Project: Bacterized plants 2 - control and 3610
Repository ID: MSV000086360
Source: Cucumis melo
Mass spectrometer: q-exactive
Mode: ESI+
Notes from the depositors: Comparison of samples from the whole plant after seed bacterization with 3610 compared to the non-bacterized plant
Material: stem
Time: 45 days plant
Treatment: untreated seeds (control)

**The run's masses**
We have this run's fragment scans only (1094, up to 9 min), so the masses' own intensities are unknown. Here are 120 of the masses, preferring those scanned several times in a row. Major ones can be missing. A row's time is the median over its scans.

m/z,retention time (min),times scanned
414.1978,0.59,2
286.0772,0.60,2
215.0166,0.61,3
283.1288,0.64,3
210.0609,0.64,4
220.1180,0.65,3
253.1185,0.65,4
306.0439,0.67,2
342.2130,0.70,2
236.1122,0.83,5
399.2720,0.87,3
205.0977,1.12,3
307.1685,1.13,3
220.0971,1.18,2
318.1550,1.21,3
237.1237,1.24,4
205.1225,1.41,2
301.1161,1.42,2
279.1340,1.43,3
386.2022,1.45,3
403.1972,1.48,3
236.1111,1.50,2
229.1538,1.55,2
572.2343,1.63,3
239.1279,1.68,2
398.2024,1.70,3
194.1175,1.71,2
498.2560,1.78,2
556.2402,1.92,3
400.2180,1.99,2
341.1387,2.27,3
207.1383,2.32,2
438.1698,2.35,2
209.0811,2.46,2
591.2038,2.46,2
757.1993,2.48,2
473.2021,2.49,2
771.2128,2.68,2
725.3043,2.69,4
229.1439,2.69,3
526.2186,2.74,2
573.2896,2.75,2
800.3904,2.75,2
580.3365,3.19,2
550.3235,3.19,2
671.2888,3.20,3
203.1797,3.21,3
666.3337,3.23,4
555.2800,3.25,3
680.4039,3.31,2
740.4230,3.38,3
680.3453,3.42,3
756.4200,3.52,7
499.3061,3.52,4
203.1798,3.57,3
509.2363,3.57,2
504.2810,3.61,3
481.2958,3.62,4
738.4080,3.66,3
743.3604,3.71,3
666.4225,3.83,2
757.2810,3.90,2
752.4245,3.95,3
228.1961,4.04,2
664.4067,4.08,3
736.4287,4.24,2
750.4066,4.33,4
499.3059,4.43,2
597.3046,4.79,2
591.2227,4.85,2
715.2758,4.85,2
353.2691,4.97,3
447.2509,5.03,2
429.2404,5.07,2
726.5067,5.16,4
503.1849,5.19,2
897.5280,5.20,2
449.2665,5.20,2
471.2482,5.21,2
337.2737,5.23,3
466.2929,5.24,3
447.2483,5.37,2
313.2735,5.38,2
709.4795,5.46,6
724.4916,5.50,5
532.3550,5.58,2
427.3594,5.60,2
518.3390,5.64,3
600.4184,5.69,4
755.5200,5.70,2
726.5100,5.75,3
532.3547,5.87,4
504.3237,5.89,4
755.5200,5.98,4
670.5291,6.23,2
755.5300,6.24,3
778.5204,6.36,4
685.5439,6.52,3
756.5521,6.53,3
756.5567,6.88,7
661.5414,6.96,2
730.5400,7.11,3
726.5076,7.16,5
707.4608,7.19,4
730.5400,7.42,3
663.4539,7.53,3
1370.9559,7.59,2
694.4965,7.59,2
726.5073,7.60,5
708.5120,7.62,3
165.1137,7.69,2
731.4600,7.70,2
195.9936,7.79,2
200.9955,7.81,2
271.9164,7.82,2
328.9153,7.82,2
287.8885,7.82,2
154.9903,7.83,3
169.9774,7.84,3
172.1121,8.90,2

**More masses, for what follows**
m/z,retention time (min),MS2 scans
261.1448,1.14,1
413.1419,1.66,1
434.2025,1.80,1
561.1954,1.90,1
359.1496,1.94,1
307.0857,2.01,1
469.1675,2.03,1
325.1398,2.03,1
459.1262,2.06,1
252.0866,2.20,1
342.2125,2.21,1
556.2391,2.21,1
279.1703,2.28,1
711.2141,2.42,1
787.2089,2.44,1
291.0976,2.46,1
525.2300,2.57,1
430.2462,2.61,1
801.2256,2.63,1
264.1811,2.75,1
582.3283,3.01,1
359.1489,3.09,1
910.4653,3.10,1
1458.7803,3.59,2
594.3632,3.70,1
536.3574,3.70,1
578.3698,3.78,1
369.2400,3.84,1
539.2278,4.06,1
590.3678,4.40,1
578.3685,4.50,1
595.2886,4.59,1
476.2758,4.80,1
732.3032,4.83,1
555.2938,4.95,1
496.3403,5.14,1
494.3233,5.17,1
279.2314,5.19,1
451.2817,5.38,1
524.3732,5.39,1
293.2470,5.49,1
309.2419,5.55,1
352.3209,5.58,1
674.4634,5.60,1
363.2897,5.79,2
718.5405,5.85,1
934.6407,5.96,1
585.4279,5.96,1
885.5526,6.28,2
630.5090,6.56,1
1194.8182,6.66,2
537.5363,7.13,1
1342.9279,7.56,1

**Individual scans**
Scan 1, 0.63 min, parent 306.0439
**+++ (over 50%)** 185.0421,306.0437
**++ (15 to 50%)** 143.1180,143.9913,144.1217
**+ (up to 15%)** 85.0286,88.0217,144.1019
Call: [M+Na]+ of C9H17NO5S2, probably CN(C)C(=S)SC1OC(CO)C(O)C(O)C1O. (p = 0.72).
Fragment ions:
88.0217: C3H6NS+
143.9913: C3H7NNaS2+
144.1019: C7H14NO2+
306.0437: C9H17NNaO5S2+ precursor
Possible structures for C9H17NO5S2 [M+Na]+ (probability):
0.72 CN(C)C(=S)SC1OC(CO)C(O)C(O)C1O
0.28 other

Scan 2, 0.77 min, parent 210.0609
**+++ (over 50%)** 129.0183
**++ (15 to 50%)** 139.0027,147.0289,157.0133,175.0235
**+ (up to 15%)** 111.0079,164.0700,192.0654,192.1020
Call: Citric acid, C6H8O7, [M+NH4]+, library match (level 2). SMILES O=C(O)CC(O)(CC(=O)O)C(=O)O. Compound class: Organic acids and derivatives > Carboxylic acids and derivatives.
Fragment ions:
111.0079: C5H3O3+
129.0183: C5H5O4+
147.0289: C5H7O5+ loss of CH5NO2
157.0133: C6H5O5+ loss of 2 H2O + NH3
175.0235: C6H7O6+ loss of H2O + NH3

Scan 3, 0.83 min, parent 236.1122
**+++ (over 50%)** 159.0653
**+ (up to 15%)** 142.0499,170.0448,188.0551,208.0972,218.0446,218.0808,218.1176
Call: triacetin, CC(=O)OCC(COC(C)=O)OC(C)=O; C9H14O6, [M+NH4]+. No standard was run. (p = 0.94). Likely class: Glycerolipids.
Fragment ions:
159.0653: C7H11O4+ loss of C2H7NO2
170.0448: C7H8NO4+
188.0551: C7H10NO5+
Possible structures for C9H14O6 [M+NH4]+ (probability):
0.94 triacetin, CC(=O)OCC(COC(C)=O)OC(C)=O
0.06 other

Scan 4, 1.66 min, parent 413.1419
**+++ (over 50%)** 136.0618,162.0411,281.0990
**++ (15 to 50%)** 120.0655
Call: [M+H]+ of C15H20N6O8, probably N6-Threonylcarbamoyladenosine, CC(O)C(NC(=O)Nc1ncnc2c1ncn2C1OC(CO)C(O)C1O)C(=O)O. (p = 0.76). Likely class: Purine nucleosides.
Fragment ions:
120.0655: C4H10NO3+ (piece *NC(C(=O)O)C(C)O)
136.0618: C5H6N5+ protonated adenine
162.0411: C6H4N5O+
281.0990: C10H13N6O4+ (piece *n1cnc2c(NC(=O)NC(C(=O)O)C(C)O)ncnc21)
Possible structures for C15H20N6O8 [M+H]+ (probability):
0.76 N6-Threonylcarbamoyladenosine, CC(O)C(NC(=O)Nc1ncnc2c1ncn2C1OC(CO)C(O)C1O)C(=O)O
0.24 other

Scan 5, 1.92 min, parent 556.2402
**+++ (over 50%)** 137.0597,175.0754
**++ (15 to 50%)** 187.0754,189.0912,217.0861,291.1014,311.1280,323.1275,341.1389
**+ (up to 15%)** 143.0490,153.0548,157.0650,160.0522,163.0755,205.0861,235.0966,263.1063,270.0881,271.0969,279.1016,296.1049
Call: C26H34O12, [M+NH4]+, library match (level 2). SMILES COc1cc(C(O)C2COC(c3ccc(OC4OC(CO)C(O)C(O)C4O)c(OC)c3)C2CO)ccc1O Isomers are not excluded. Belongs to Lignans, neolignans and related compounds > Lignan glycosides.
Fragment ions:
137.0597: C8H9O2+
153.0548: C8H9O3+
157.0650: C11H9O+
163.0755: C10H11O2+
175.0754: C11H11O2+
187.0754: C12H11O2+
189.0912: C12H13O2+
205.0861: C12H13O3+
217.0861: C13H13O3+
271.0969: C16H15O4+
279.1016: C18H15O3+
291.1014: C19H15O3+

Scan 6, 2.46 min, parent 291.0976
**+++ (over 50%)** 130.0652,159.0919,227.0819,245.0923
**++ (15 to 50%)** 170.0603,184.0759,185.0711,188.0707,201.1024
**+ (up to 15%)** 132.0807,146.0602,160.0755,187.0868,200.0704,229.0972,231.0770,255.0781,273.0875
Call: Tentatively Malonyltryptophan, O=C(O)CC(=O)NC(Cc1c[nH]c2ccccc12)C(=O)O (C14H14N2O5, [M+H]+). (p = 0.68). Likely class: Carboxylic acids and derivatives.
Fragment ions:
130.0652: C9H8N+
132.0807: C9H10N+
146.0602: C9H8NO+
159.0919: C10H11N2+
160.0755: C10H10NO+
170.0603: C11H8NO+
184.0759: C12H10NO+
185.0711: C11H9N2O+
187.0868: C11H11N2O+
188.0707: C11H10NO2+
200.0704: C12H10NO2+ loss of C2H5NO3
201.1024: C12H13N2O+ loss of C2H2O4
227.0819: C13H11N2O2+ loss of CH2O2 + H2O
229.0972: C13H13N2O2+ loss of CH2O3
245.0923: C13H13N2O3+ loss of CH2O2
273.0875: C14H13N2O4+ loss of H2O
Possible structures for C14H14N2O5 [M+H]+ (probability):
0.68 Malonyltryptophan, O=C(O)CC(=O)NC(Cc1c[nH]c2ccccc12)C(=O)O
0.32 other

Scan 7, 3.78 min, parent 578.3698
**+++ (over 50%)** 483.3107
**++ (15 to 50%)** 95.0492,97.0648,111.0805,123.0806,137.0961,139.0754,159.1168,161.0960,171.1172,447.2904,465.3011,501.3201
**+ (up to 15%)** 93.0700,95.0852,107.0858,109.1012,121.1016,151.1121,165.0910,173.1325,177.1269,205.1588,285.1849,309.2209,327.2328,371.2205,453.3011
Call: Formula C32H48O8, ion [M+NH4]+. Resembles Cucurbitacin q1 (CC(=O)OC(C)(C)C=CC(=O)C(C)(O)C1C(O)CC2(C)C3CC=C4C(CC(O)C(O)C4(C)C)C3(C)C(=O)CC12C) but not peak for peak; possibly an isomer. Belongs to Lipids and lipid-like molecules / Steroids and steroid derivatives.
Fragment ions:
93.0700: C7H9+
95.0492: C6H7O+
95.0852: C7H11+
97.0648: C6H9O+
107.0858: C8H11+
109.1012: C8H13+
111.0805: C7H11O+
121.1016: C9H13+
123.0806: C8H11O+
137.0961: C9H13O+
139.0754: C8H11O2+
151.1121: C10H15O+
159.1168: C12H15+
161.0960: C11H13O+
171.1172: C13H15+
173.1325: C13H17+
327.2328: C22H31O2+
447.2904: C30H39O3+
465.3011: C30H41O4+
483.3107: C30H43O5+
501.3201: C30H45O6+ loss of C2H7NO2

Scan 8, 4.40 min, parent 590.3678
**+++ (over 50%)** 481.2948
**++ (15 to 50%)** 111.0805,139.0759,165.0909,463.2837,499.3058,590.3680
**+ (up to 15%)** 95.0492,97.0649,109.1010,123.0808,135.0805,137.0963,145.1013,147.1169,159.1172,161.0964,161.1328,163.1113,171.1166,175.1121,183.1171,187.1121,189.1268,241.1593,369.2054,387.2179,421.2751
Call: Tentatively CCC(=O)OC(C)(C)C=CC(=O)C(C)(O)C1C(O)CC2(C)C3CC=C4C(CC(O)C(=O)C4(C)C)C3(C)C(=O)CC12C (C33H48O8, [M+NH4]+). (p = 0.62). Likely class: Steroids and steroid derivatives.
Fragment ions:
95.0492: C6H7O+
97.0649: C6H9O+
109.1010: C8H13+
111.0805: C7H11O+
123.0808: C8H11O+
135.0805: C9H11O+
137.0963: C9H13O+
139.0759: C8H11O2+
145.1013: C11H13+
147.1169: C11H15+
159.1172: C12H15+
161.0964: C11H13O+
161.1328: C12H17+
163.1113: C11H15O+
165.0909: C10H13O2+
171.1166: C13H15+
175.1121: C12H15O+
183.1171: C14H15+
187.1121: C13H15O+
189.1268: C13H17O+
241.1593: C17H21O+
369.2054: C23H29O4+
387.2179: C23H31O5+
463.2837: C30H39O4+
481.2948: C30H41O5+
499.3058: C30H43O6+ loss of C3H9NO2
590.3680: C33H52NO8+ precursor
Possible structures for C33H48O8 [M+NH4]+ (probability):
0.62 CCC(=O)OC(C)(C)C=CC(=O)C(C)(O)C1C(O)CC2(C)C3CC=C4C(CC(O)C(=O)C4(C)C)C3(C)C(=O)CC12C
0.38 other

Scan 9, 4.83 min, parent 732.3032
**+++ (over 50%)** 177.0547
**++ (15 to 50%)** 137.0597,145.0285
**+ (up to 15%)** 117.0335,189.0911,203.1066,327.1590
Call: Tentatively COc1cc(C=CC(=O)OCC(Cc2ccc(O)c(OC)c2)C(COC(=O)C=Cc2ccc(O)c(OC)c2)Cc2ccc(O)c(OC)c2)ccc1O (C40H42O12, [M+NH4]+). (p = 0.65). Likely class: Dibenzylbutane lignans.
Fragment ions:
117.0335: C8H5O+
137.0597: C8H9O2+
145.0285: C9H5O2+
177.0547: C10H9O3+
203.1066: C13H15O2+
Possible structures for C40H42O12 [M+NH4]+ (probability):
0.65 COc1cc(C=CC(=O)OCC(Cc2ccc(O)c(OC)c2)C(COC(=O)C=Cc2ccc(O)c(OC)c2)Cc2ccc(O)c(OC)c2)ccc1O
0.07 COc1ccc(C=CC(=O)OCC(Cc2ccc(O)c(OC)c2)C(COC(=O)C=Cc2ccc(O)c(OC)c2)Cc2ccc(O)c(OC)c2)cc1O
0.28 other

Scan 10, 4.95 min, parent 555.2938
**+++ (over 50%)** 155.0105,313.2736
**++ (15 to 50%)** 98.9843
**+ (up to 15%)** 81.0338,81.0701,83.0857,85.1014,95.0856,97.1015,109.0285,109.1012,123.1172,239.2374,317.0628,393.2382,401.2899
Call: Likely the lipid LPI 16:0 (C25H49O12P, [M+H-H2O]+). (p = 0.83).
Fragment ions:
81.0338: C5H5O+
81.0701: C6H9+
83.0857: C6H11+
85.1014: C6H13+
95.0856: C7H11+
97.1015: C7H13+
98.9843: H4O4P+
109.0285: C6H5O2+
109.1012: C8H13+
155.0105: C3H8O5P+
239.2374: C16H31O+
313.2736: C19H37O3+
317.0628: C9H18O10P+
401.2899: C22H41O6+

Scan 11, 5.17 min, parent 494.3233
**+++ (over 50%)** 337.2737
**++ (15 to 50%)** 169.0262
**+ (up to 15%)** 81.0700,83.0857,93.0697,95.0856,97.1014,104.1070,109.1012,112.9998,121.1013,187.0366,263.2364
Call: Likely the lipid LPE 19:1 (C24H48NO7P, [M+H]+). (p = 0.74).
Fragment ions:
81.0700: C6H9+
83.0857: C6H11+
95.0856: C7H11+
104.1070: C5H14NO+
109.1012: C8H13+
112.9998: CH6O4P+
169.0262: C4H10O5P+
263.2364: C18H31O+
337.2737: C21H37O3+

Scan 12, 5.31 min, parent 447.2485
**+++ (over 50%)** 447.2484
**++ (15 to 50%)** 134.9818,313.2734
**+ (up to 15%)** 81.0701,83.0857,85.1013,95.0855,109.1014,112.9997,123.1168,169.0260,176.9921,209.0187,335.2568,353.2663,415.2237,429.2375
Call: [M+Na]+ of C20H41O7P; a weak lead is CCCCCCCCCCCCCCCC(=O)OCC(O)COP(=O)(O)OC or something close to it. (p = 0.63). Likely class: Glycerophospholipids.
Fragment ions:
81.0701: C6H9+
83.0857: C6H11+
85.1013: C6H13+
95.0855: C7H11+
109.1014: C8H13+
134.9818: CH5NaO4P+
176.9921: C3H7NaO5P+
209.0187: C4H11NaO6P+
313.2734: C19H37O3+
335.2568: C19H36NaO3+
353.2663: C19H38NaO4+ loss of CH3O3P
415.2237: C19H37NaO6P+ loss of CH4O
429.2375: C20H39NaO6P+ loss of H2O
447.2484: C20H41NaO7P+ precursor

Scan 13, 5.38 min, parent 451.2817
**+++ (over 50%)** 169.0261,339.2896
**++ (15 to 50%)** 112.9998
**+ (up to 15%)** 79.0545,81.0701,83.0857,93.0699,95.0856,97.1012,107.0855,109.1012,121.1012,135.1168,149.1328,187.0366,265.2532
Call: [M+H]+ of C22H43O7P; a weak lead is CCCCCCCCC=CCCCCCCCC(=O)OCC(O)COP(=O)(O)OC or something close to it. (p = 0.63). Likely class: Glycerophospholipids.
Fragment ions:
81.0701: C6H9+
83.0857: C6H11+
93.0699: C7H9+
95.0856: C7H11+
97.1012: C7H13+
107.0855: C8H11+
109.1012: C8H13+
112.9998: CH6O4P+
121.1012: C9H13+
135.1168: C10H15+
169.0261: C4H10O5P+
339.2896: C21H39O3+

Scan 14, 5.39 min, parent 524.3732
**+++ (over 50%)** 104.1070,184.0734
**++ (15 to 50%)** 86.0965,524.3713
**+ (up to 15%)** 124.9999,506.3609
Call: lysophosphatidylcholine; LPC 18:0; C26H54NO7P; [M+H]+.
Fragment ions:
86.0965: C5H12N+
104.1070: C5H14NO+
124.9999: C2H6O4P+
184.0734: C5H15NO4P+
506.3609: C26H53NO6P+ loss of H2O
524.3713: C26H55NO7P+ precursor

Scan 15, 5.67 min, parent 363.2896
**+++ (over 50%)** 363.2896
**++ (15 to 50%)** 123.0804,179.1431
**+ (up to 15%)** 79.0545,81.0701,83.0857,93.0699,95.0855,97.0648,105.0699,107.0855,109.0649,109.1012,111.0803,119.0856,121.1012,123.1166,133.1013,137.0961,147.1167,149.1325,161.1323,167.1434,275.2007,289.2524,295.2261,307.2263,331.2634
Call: [M+H]+ of C23H38O3; a weak lead is methyl 11-(3,4-dimethyl-5-pentylfuran-2-yl)undec-10-enoate, CCCCCc1oc(C=CCCCCCCCCC(=O)OC)c(C)c1C or something close to it. (p = 0.54). Likely class: Fatty Acyls.
Fragment ions:
79.0545: C6H7+
81.0701: C6H9+
83.0857: C6H11+
93.0699: C7H9+
95.0855: C7H11+
97.0648: C6H9O+
105.0699: C8H9+
107.0855: C8H11+
109.0649: C7H9O+
109.1012: C8H13+
111.0803: C7H11O+
119.0856: C9H11+
121.1012: C9H13+
123.0804: C8H11O+
123.1166: C9H15+
133.1013: C10H13+
137.0961: C9H13O+
147.1167: C11H15+
149.1325: C11H17+
161.1323: C12H17+
167.1434: C11H19O+
179.1431: C12H19O+
275.2007: C18H27O2+ loss of C5H12O
289.2524: C20H33O+ loss of C3H6O2
295.2261: C18H31O3+ loss of C5H8
307.2263: C19H31O3+ loss of C4H8
331.2634: C22H35O2+ loss of CH4O
363.2896: C23H39O3+ precursor

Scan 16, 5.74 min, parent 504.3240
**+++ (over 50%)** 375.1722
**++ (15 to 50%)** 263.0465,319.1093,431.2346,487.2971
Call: Tentatively CC(C)(C)c1cc2c(c(C(C)(C)C)c1)OP(=O)(O)Oc1c(cc(C(C)(C)C)cc1C(C)(C)C)C2 (C29H43O4P, [M+NH4]+). (p = 0.63).
Fragment ions:
263.0465: C13H12O4P+
319.1093: C17H20O4P+
375.1722: C21H28O4P+
431.2346: C25H36O4P+ loss of C4H11N
487.2971: C29H44O4P+ loss of NH3
Possible structures for C29H43O4P [M+NH4]+ (probability):
0.63 CC(C)(C)c1cc2c(c(C(C)(C)C)c1)OP(=O)(O)Oc1c(cc(C(C)(C)C)cc1C(C)(C)C)C2
0.37 other

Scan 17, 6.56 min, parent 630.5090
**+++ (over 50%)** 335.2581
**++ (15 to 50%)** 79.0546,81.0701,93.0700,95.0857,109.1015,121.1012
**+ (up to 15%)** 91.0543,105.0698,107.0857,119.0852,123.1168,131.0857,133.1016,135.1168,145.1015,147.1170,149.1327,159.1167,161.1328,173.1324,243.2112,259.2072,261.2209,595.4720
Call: The fragments point to diacylglycerol: DG 18:3_18:3, C39H64O5, [M+NH4]+.
Fragment ions:
79.0546: C6H7+
81.0701: C6H9+
91.0543: C7H7+
93.0700: C7H9+
95.0857: C7H11+
105.0698: C8H9+
107.0857: C8H11+
109.1015: C8H13+
119.0852: C9H11+
121.1012: C9H13+
131.0857: C10H11+
133.1016: C10H13+
135.1168: C10H15+
145.1015: C11H13+
147.1170: C11H15+
149.1327: C11H17+
159.1167: C12H15+
161.1328: C12H17+
173.1324: C13H17+
259.2072: C18H27O+
261.2209: C18H29O+
335.2581: C21H35O3+
595.4720: C39H63O4+ loss of H2O + NH3

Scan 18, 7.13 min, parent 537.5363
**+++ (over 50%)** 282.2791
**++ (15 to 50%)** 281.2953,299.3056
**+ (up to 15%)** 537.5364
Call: [M+H]+ of C34H68N2O2; probably N-[2-(hexadecanoylamino)ethyl]hexadecanamide, CCCCCCCCCCCCCCCC(=O)NCCNC(=O)CCCCCCCCCCCCCCC or a near isomer. (p = 0.73). Likely class: Fatty Acyls.
Fragment ions:
281.2953: C18H37N2+
282.2791: C18H36NO+
299.3056: C18H39N2O+
537.5364: C34H69N2O2+ precursor

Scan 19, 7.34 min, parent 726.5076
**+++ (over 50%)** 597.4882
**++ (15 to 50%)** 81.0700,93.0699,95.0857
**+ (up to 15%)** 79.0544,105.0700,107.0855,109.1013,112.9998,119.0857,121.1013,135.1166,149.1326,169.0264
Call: [M+NH4]+ of C40H69O8P; a weak lead is CCC=CCC=CCC=CCCCCCCCC(=O)OC(COC(=O)CCCCCCCC=CCC=CCCCCC)COP(=O)(O)OC or something close to it. (p = 0.66). Likely class: Glycerophospholipids.
Fragment ions:
79.0544: C6H7+
81.0700: C6H9+
93.0699: C7H9+
95.0857: C7H11+
105.0700: C8H9+
107.0855: C8H11+
109.1013: C8H13+
121.1013: C9H13+
135.1166: C10H15+
149.1326: C11H17+
169.0264: C4H10O5P+

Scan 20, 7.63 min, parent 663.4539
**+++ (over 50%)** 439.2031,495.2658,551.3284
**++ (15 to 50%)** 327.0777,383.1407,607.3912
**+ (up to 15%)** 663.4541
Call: Tris(2,4-di-tert-butylphenyl)phosphate, C42H63O4P, [M+H]+, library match (level 2). SMILES CC(C)(C)c1ccc(OP(=O)(Oc2ccc(C(C)(C)C)cc2C(C)(C)C)Oc2ccc(C(C)(C)C)cc2C(C)(C)C)c(C(C)(C)C)c1. (Organic acids and derivatives / Organic phosphoric acids and derivatives).
Fragment ions:
383.1407: C22H24O4P+
439.2031: C26H32O4P+
495.2658: C30H40O4P+
551.3284: C34H48O4P+
607.3912: C38H56O4P+ loss of C4H8
663.4541: C42H64O4P+ precursor

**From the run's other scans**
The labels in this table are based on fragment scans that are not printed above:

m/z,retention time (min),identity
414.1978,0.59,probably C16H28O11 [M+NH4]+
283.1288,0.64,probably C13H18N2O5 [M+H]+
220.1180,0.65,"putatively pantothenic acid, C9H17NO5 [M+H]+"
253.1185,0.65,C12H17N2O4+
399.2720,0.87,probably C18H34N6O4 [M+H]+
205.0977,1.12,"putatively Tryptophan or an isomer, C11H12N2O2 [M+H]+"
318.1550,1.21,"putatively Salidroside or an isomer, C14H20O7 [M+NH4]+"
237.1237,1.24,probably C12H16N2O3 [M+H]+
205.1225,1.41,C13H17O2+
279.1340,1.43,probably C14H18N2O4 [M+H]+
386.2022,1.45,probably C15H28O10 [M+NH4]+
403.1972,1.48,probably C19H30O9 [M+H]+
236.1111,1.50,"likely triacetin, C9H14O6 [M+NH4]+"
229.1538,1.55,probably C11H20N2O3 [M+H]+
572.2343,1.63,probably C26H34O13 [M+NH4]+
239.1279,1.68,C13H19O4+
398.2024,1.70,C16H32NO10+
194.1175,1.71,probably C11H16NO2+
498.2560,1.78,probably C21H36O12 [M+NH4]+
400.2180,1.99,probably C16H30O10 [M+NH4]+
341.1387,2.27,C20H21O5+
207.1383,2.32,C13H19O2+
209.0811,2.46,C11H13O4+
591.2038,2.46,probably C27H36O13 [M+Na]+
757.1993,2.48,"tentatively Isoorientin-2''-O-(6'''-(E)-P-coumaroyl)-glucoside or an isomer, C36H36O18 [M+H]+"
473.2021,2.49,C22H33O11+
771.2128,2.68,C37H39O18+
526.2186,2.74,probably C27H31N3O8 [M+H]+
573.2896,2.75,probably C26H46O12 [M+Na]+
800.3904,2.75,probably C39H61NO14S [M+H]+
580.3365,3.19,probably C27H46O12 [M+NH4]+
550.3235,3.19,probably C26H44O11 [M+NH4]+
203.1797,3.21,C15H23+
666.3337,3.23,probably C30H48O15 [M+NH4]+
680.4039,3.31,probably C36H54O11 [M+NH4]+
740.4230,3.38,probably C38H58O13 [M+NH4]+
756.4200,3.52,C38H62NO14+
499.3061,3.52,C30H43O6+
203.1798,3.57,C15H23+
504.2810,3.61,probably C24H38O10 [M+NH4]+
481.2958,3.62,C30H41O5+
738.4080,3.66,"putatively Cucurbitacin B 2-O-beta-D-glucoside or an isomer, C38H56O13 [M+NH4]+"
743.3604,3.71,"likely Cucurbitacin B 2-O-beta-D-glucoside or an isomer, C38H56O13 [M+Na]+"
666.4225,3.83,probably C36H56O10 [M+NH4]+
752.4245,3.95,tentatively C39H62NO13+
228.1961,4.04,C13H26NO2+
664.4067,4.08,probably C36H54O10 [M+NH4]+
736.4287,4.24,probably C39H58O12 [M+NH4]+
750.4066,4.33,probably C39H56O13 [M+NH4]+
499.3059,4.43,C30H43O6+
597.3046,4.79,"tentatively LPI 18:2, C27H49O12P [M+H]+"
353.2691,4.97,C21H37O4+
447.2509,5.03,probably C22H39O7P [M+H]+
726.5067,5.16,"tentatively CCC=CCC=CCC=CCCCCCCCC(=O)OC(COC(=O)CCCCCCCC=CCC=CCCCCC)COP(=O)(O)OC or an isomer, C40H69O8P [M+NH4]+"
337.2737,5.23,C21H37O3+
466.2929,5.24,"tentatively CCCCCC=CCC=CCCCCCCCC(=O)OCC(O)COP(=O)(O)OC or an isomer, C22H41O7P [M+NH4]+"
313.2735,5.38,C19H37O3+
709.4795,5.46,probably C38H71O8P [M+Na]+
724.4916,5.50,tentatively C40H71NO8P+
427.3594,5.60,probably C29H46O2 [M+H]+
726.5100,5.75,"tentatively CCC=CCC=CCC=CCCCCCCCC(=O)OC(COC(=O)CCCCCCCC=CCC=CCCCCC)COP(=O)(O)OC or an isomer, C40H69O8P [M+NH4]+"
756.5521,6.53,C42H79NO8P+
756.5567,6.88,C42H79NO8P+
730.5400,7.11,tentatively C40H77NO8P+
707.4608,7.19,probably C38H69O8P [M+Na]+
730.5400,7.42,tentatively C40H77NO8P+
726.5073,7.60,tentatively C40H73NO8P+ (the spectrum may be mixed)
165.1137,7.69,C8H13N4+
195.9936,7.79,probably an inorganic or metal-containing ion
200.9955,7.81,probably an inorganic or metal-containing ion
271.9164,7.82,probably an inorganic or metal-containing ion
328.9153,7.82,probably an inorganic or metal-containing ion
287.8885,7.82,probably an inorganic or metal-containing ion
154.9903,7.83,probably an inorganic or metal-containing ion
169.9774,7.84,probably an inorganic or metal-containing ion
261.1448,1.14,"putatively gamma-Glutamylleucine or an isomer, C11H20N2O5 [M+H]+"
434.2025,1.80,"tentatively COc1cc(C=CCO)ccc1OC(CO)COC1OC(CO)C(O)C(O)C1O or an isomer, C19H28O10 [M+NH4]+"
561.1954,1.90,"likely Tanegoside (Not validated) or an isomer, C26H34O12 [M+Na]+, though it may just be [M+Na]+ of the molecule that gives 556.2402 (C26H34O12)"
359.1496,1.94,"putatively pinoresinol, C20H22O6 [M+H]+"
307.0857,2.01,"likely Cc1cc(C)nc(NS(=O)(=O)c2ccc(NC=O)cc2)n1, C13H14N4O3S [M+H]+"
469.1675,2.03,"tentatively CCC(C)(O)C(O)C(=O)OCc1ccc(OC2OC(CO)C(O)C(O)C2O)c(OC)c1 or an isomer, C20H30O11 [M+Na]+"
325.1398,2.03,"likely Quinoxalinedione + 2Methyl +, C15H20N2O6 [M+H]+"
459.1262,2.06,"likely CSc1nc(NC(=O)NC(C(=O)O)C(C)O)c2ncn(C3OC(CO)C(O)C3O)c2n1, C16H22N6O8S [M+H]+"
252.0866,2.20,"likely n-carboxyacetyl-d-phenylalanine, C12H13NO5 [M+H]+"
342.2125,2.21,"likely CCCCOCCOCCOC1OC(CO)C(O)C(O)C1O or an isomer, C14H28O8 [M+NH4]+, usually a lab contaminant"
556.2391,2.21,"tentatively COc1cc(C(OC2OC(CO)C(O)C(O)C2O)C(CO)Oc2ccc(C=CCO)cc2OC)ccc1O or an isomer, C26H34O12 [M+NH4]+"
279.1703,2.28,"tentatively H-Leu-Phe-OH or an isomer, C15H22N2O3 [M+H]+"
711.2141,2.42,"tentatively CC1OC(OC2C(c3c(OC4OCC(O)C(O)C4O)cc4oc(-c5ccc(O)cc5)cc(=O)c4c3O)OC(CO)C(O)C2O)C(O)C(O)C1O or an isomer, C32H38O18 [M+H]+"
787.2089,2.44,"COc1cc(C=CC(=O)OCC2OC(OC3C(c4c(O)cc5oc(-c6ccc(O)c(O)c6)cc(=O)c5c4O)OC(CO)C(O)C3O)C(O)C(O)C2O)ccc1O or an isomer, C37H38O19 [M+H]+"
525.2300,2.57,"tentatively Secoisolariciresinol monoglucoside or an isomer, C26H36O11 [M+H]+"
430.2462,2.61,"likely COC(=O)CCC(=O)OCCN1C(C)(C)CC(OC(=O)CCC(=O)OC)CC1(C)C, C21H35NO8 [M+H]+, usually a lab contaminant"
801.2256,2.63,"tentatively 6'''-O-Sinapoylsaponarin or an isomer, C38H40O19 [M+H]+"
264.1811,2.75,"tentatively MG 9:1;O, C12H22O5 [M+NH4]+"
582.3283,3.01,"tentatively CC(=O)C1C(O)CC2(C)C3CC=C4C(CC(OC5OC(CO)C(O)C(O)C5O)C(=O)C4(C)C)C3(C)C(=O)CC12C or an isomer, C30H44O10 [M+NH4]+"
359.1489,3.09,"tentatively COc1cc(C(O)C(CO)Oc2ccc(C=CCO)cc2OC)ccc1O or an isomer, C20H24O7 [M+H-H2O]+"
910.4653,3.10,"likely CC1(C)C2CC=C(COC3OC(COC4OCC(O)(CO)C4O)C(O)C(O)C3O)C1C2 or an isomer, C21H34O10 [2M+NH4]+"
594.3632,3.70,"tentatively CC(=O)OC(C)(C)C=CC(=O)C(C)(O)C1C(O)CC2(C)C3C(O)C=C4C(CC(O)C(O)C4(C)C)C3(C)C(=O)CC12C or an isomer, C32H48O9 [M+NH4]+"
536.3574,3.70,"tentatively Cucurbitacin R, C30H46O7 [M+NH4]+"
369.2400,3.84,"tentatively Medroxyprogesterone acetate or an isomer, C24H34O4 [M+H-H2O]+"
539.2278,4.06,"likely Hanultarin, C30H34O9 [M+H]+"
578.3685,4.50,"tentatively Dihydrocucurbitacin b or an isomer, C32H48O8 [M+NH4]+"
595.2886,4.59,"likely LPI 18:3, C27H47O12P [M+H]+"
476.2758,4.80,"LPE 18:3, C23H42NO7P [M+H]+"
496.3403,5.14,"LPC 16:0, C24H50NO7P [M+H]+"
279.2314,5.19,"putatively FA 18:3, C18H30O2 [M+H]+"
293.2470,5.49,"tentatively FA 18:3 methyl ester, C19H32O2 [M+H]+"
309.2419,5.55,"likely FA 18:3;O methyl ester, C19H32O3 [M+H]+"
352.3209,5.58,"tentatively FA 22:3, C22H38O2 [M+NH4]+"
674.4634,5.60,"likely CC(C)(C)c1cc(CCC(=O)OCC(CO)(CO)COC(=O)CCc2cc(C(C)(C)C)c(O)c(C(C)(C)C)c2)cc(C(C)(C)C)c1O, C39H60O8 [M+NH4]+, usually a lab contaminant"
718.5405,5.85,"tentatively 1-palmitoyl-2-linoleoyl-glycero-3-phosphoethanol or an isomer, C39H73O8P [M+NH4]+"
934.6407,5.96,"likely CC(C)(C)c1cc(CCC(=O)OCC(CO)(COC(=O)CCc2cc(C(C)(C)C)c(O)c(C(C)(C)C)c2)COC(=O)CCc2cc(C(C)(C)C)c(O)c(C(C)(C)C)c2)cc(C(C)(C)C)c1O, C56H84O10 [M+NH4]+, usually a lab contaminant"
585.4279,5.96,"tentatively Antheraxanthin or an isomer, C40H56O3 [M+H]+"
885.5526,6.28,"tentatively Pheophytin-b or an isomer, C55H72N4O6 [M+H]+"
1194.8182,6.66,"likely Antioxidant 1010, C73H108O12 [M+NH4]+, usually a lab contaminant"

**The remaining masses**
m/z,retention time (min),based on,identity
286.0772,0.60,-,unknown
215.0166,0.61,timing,probably [M+Na]+ of the molecule that gives 210.0609 (putatively Citric acid)
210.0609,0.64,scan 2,"putatively Citric acid, C6H8O7 [M+NH4]+"
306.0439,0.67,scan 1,"likely CN(C)C(=S)SC1OC(CO)C(O)C(O)C1O, C9H17NO5S2 [M+Na]+"
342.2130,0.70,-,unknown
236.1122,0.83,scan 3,"triacetin, C9H14O6 [M+NH4]+"
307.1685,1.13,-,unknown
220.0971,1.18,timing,probably [M+H-NH3]+ of the molecule that gives 237.1237 (C12H16N2O3)
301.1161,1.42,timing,probably [M+Na]+ of the molecule that gives 279.1340 (C14H18N2O4)
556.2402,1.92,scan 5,"putatively COc1cc(C(O)C2COC(c3ccc(OC4OC(CO)C(O)C(O)C4O)c(OC)c3)C2CO)ccc1O or an isomer, C26H34O12 [M+NH4]+"
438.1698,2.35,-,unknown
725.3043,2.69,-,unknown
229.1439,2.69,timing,probably [M+H-H2O]+ of the molecule that gives 264.1811 (tentatively MG 9:1;O)
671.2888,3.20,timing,probably [M+Na]+ of the molecule that gives 666.3337 (C30H48O15)
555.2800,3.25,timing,probably [M+Na]+ of the molecule that gives 550.3235 (C26H44O11)
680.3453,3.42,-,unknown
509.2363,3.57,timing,probably [M+Na]+ of the molecule that gives 504.2810 (C24H38O10)
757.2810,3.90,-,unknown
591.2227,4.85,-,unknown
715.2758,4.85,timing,probably [M+H]+ of the molecule that gives 732.3032 (C40H42O12)
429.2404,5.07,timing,probably [M+H-H2O]+ of the molecule that gives 447.2509 (C22H39O7P)
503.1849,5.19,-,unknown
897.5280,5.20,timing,probably [2M+H]+ of the molecule that gives 466.2929 (tentatively CCCCCC=CCC=CCCCCCCCC(=O)OCC(O)COP(=O)(O)OC or an isomer)
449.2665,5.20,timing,probably [M+H]+ of the molecule that gives 466.2929 (tentatively CCCCCC=CCC=CCCCCCCCC(=O)OCC(O)COP(=O)(O)OC or an isomer)
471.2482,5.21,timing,probably [M+Na]+ of the molecule that gives 466.2929 (tentatively CCCCCC=CCC=CCCCCCCCC(=O)OCC(O)COP(=O)(O)OC or an isomer)
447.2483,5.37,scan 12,"tentatively CCCCCCCCCCCCCCCC(=O)OCC(O)COP(=O)(O)OC or an isomer, C20H41O7P [M+Na]+"
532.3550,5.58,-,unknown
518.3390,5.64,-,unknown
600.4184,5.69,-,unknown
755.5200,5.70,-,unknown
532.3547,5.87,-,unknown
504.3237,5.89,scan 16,"tentatively CC(C)(C)c1cc2c(c(C(C)(C)C)c1)OP(=O)(O)Oc1c(cc(C(C)(C)C)cc1C(C)(C)C)C2, C29H43O4P [M+NH4]+, usually a lab contaminant"
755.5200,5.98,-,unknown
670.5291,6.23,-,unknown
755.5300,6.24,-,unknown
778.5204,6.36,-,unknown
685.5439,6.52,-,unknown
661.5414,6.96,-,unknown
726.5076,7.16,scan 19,"tentatively CCC=CCC=CCC=CCCCCCCCC(=O)OC(COC(=O)CCCCCCCC=CCC=CCCCCC)COP(=O)(O)OC or an isomer, C40H69O8P [M+NH4]+"
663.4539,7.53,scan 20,"putatively Tris(2,4-di-tert-butylphenyl)phosphate, C42H63O4P [M+H]+, usually a lab contaminant"
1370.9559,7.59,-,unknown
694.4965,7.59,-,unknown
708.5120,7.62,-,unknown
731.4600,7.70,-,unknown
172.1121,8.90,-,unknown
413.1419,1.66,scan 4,"likely N6-Threonylcarbamoyladenosine, C15H20N6O8 [M+H]+"
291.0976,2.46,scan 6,"tentatively Malonyltryptophan, C14H14N2O5 [M+H]+"
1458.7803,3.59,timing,probably [2M+NH4]+ of the molecule that gives 738.4080 (putatively Cucurbitacin B 2-O-beta-D-glucoside or an isomer)
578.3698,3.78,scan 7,"tentatively Cucurbitacin q1 or an isomer, C32H48O8 [M+NH4]+"
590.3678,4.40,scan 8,"tentatively CCC(=O)OC(C)(C)C=CC(=O)C(C)(O)C1C(O)CC2(C)C3CC=C4C(CC(O)C(=O)C4(C)C)C3(C)C(=O)CC12C, C33H48O8 [M+NH4]+"
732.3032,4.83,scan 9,"tentatively COc1cc(C=CC(=O)OCC(Cc2ccc(O)c(OC)c2)C(COC(=O)C=Cc2ccc(O)c(OC)c2)Cc2ccc(O)c(OC)c2)ccc1O, C40H42O12 [M+NH4]+"
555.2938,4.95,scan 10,"likely LPI 16:0, C25H49O12P [M+H-H2O]+"
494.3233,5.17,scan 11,"likely LPE 19:1, C24H48NO7P [M+H]+"
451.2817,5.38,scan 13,"tentatively CCCCCCCCC=CCCCCCCCC(=O)OCC(O)COP(=O)(O)OC or an isomer, C22H43O7P [M+H]+"
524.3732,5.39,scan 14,"LPC 18:0, C26H54NO7P [M+H]+"
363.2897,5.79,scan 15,"tentatively methyl 11-(3,4-dimethyl-5-pentylfuran-2-yl)undec-10-enoate or an isomer, C23H38O3 [M+H]+"
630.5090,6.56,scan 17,"DG 18:3_18:3, C39H64O5 [M+NH4]+"
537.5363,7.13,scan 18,"likely N-[2-(hexadecanoylamino)ethyl]hexadecanamide or an isomer, C34H68N2O2 [M+H]+, usually a lab contaminant"
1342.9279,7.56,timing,"probably [2M+NH4]+ of the molecule that gives 663.4539 (putatively Tris(2,4-di-tert-butylphenyl)phosphate), usually a lab contaminant"

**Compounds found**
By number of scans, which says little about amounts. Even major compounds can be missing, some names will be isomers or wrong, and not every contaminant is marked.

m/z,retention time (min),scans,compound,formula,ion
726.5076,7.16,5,tentatively CCC=CCC=CCC=CCCCCCCCC(=O)OC(COC(=O)CCCCCCCC=CCC=CCCCCC)COP(=O)(O)OC or an isomer,C40H69O8P,[M+NH4]+
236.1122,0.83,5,triacetin,C9H14O6,[M+NH4]+
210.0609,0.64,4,putatively Citric acid,C6H8O7,[M+NH4]+
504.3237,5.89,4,"tentatively CC(C)(C)c1cc2c(c(C(C)(C)C)c1)OP(=O)(O)Oc1c(cc(C(C)(C)C)cc1C(C)(C)C)C2, usually a lab contaminant",C29H43O4P,[M+NH4]+
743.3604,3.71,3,likely Cucurbitacin B 2-O-beta-D-glucoside or an isomer,C38H56O13,[M+Na]+
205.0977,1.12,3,putatively Tryptophan or an isomer,C11H12N2O2,[M+H]+
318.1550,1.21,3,putatively Salidroside or an isomer,C14H20O7,[M+NH4]+
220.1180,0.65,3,putatively pantothenic acid,C9H17NO5,[M+H]+
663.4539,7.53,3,"putatively Tris(2,4-di-tert-butylphenyl)phosphate, usually a lab contaminant",C42H63O4P,[M+H]+
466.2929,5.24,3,tentatively CCCCCC=CCC=CCCCCCCCC(=O)OCC(O)COP(=O)(O)OC or an isomer,C22H41O7P,[M+NH4]+
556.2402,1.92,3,putatively COc1cc(C(O)C2COC(c3ccc(OC4OC(CO)C(O)C(O)C4O)c(OC)c3)C2CO)ccc1O or an isomer,C26H34O12,[M+NH4]+
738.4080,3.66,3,putatively Cucurbitacin B 2-O-beta-D-glucoside or an isomer,C38H56O13,[M+NH4]+
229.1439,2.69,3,tentatively MG 9:1;O,C12H22O5,probably [M+H-H2O]+
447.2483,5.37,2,tentatively CCCCCCCCCCCCCCCC(=O)OCC(O)COP(=O)(O)OC or an isomer,C20H41O7P,[M+Na]+
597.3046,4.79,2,tentatively LPI 18:2,C27H49O12P,[M+H]+
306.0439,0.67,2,likely CN(C)C(=S)SC1OC(CO)C(O)C(O)C1O,C9H17NO5S2,[M+Na]+
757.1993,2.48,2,tentatively Isoorientin-2''-O-(6'''-(E)-P-coumaroyl)-glucoside or an isomer,C36H36O18,[M+H]+
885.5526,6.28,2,tentatively Pheophytin-b or an isomer,C55H72N4O6,[M+H]+
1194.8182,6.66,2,"likely Antioxidant 1010, usually a lab contaminant",C73H108O12,[M+NH4]+
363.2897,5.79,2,"tentatively methyl 11-(3,4-dimethyl-5-pentylfuran-2-yl)undec-10-enoate or an isomer",C23H38O3,[M+H]+
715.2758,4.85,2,tentatively COc1cc(C=CC(=O)OCC(Cc2ccc(O)c(OC)c2)C(COC(=O)C=Cc2ccc(O)c(OC)c2)Cc2ccc(O)c(OC)c2)ccc1O,C40H42O12,probably [M+H]+
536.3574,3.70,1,tentatively Cucurbitacin R,C30H46O7,[M+NH4]+
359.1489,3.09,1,tentatively COc1cc(C(O)C(CO)Oc2ccc(C=CCO)cc2OC)ccc1O or an isomer,C20H24O7,[M+H-H2O]+
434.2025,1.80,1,tentatively COc1cc(C=CCO)ccc1OC(CO)COC1OC(CO)C(O)C(O)C1O or an isomer,C19H28O10,[M+NH4]+
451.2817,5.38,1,tentatively CCCCCCCCC=CCCCCCCCC(=O)OCC(O)COP(=O)(O)OC or an isomer,C22H43O7P,[M+H]+
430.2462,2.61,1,"likely COC(=O)CCC(=O)OCCN1C(C)(C)CC(OC(=O)CCC(=O)OC)CC1(C)C, usually a lab contaminant",C21H35NO8,[M+H]+
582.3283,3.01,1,tentatively CC(=O)C1C(O)CC2(C)C3CC=C4C(CC(OC5OC(CO)C(O)C(O)C5O)C(=O)C4(C)C)C3(C)C(=O)CC12C or an isomer,C30H44O10,[M+NH4]+
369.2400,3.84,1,tentatively Medroxyprogesterone acetate or an isomer,C24H34O4,[M+H-H2O]+
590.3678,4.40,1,tentatively CCC(=O)OC(C)(C)C=CC(=O)C(C)(O)C1C(O)CC2(C)C3CC=C4C(CC(O)C(=O)C4(C)C)C3(C)C(=O)CC12C,C33H48O8,[M+NH4]+
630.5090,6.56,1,DG 18:3_18:3,C39H64O5,[M+NH4]+
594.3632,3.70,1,tentatively CC(=O)OC(C)(C)C=CC(=O)C(C)(O)C1C(O)CC2(C)C3C(O)C=C4C(CC(O)C(O)C4(C)C)C3(C)C(=O)CC12C or an isomer,C32H48O9,[M+NH4]+
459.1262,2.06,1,likely CSc1nc(NC(=O)NC(C(=O)O)C(C)O)c2ncn(C3OC(CO)C(O)C3O)c2n1,C16H22N6O8S,[M+H]+
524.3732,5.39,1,LPC 18:0,C26H54NO7P,[M+H]+
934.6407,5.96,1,"likely CC(C)(C)c1cc(CCC(=O)OCC(CO)(COC(=O)CCc2cc(C(C)(C)C)c(O)c(C(C)(C)C)c2)COC(=O)CCc2cc(C(C)(C)C)c(O)c(C(C)(C)C)c2)cc(C(C)(C)C)c1O, usually a lab contaminant",C56H84O10,[M+NH4]+
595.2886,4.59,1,likely LPI 18:3,C27H47O12P,[M+H]+
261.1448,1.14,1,putatively gamma-Glutamylleucine or an isomer,C11H20N2O5,[M+H]+
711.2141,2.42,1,tentatively CC1OC(OC2C(c3c(OC4OCC(O)C(O)C4O)cc4oc(-c5ccc(O)cc5)cc(=O)c4c3O)OC(CO)C(O)C2O)C(O)C(O)C1O or an isomer,C32H38O18,[M+H]+
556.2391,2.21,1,tentatively COc1cc(C(OC2OC(CO)C(O)C(O)C2O)C(CO)Oc2ccc(C=CCO)cc2OC)ccc1O or an isomer,C26H34O12,[M+NH4]+
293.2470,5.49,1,tentatively FA 18:3 methyl ester,C19H32O2,[M+H]+
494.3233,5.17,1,likely LPE 19:1,C24H48NO7P,[M+H]+
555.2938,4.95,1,likely LPI 16:0,C25H49O12P,[M+H-H2O]+
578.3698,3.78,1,tentatively Cucurbitacin q1 or an isomer,C32H48O8,[M+NH4]+
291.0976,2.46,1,tentatively Malonyltryptophan,C14H14N2O5,[M+H]+
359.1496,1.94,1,putatively pinoresinol,C20H22O6,[M+H]+
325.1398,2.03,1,likely Quinoxalinedione + 2Methyl +,C15H20N2O6,[M+H]+
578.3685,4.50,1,tentatively Dihydrocucurbitacin b or an isomer,C32H48O8,[M+NH4]+
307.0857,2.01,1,likely Cc1cc(C)nc(NS(=O)(=O)c2ccc(NC=O)cc2)n1,C13H14N4O3S,[M+H]+
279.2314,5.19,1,putatively FA 18:3,C18H30O2,[M+H]+
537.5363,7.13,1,"likely N-[2-(hexadecanoylamino)ethyl]hexadecanamide or an isomer, usually a lab contaminant",C34H68N2O2,[M+H]+
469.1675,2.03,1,tentatively CCC(C)(O)C(O)C(=O)OCc1ccc(OC2OC(CO)C(O)C(O)C2O)c(OC)c1 or an isomer,C20H30O11,[M+Na]+
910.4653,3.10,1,likely CC1(C)C2CC=C(COC3OC(COC4OCC(O)(CO)C4O)C(O)C(O)C3O)C1C2 or an isomer,C21H34O10,[2M+NH4]+
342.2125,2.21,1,"likely CCCCOCCOCCOC1OC(CO)C(O)C(O)C1O or an isomer, usually a lab contaminant",C14H28O8,[M+NH4]+
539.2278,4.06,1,likely Hanultarin,C30H34O9,[M+H]+
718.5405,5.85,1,tentatively 1-palmitoyl-2-linoleoyl-glycero-3-phosphoethanol or an isomer,C39H73O8P,[M+NH4]+
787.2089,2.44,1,COc1cc(C=CC(=O)OCC2OC(OC3C(c4c(O)cc5oc(-c6ccc(O)c(O)c6)cc(=O)c5c4O)OC(CO)C(O)C3O)C(O)C(O)C2O)ccc1O or an isomer,C37H38O19,[M+H]+
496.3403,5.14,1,LPC 16:0,C24H50NO7P,[M+H]+
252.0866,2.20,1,likely n-carboxyacetyl-d-phenylalanine,C12H13NO5,[M+H]+
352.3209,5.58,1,tentatively FA 22:3,C22H38O2,[M+NH4]+
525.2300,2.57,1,tentatively Secoisolariciresinol monoglucoside or an isomer,C26H36O11,[M+H]+
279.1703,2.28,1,tentatively H-Leu-Phe-OH or an isomer,C15H22N2O3,[M+H]+
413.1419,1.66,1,likely N6-Threonylcarbamoyladenosine,C15H20N6O8,[M+H]+
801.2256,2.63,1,tentatively 6'''-O-Sinapoylsaponarin or an isomer,C38H40O19,[M+H]+
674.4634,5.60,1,"likely CC(C)(C)c1cc(CCC(=O)OCC(CO)(CO)COC(=O)CCc2cc(C(C)(C)C)c(O)c(C(C)(C)C)c2)cc(C(C)(C)C)c1O, usually a lab contaminant",C39H60O8,[M+NH4]+
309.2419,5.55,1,likely FA 18:3;O methyl ester,C19H32O3,[M+H]+
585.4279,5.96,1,tentatively Antheraxanthin or an isomer,C40H56O3,[M+H]+
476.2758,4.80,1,LPE 18:3,C23H42NO7P,[M+H]+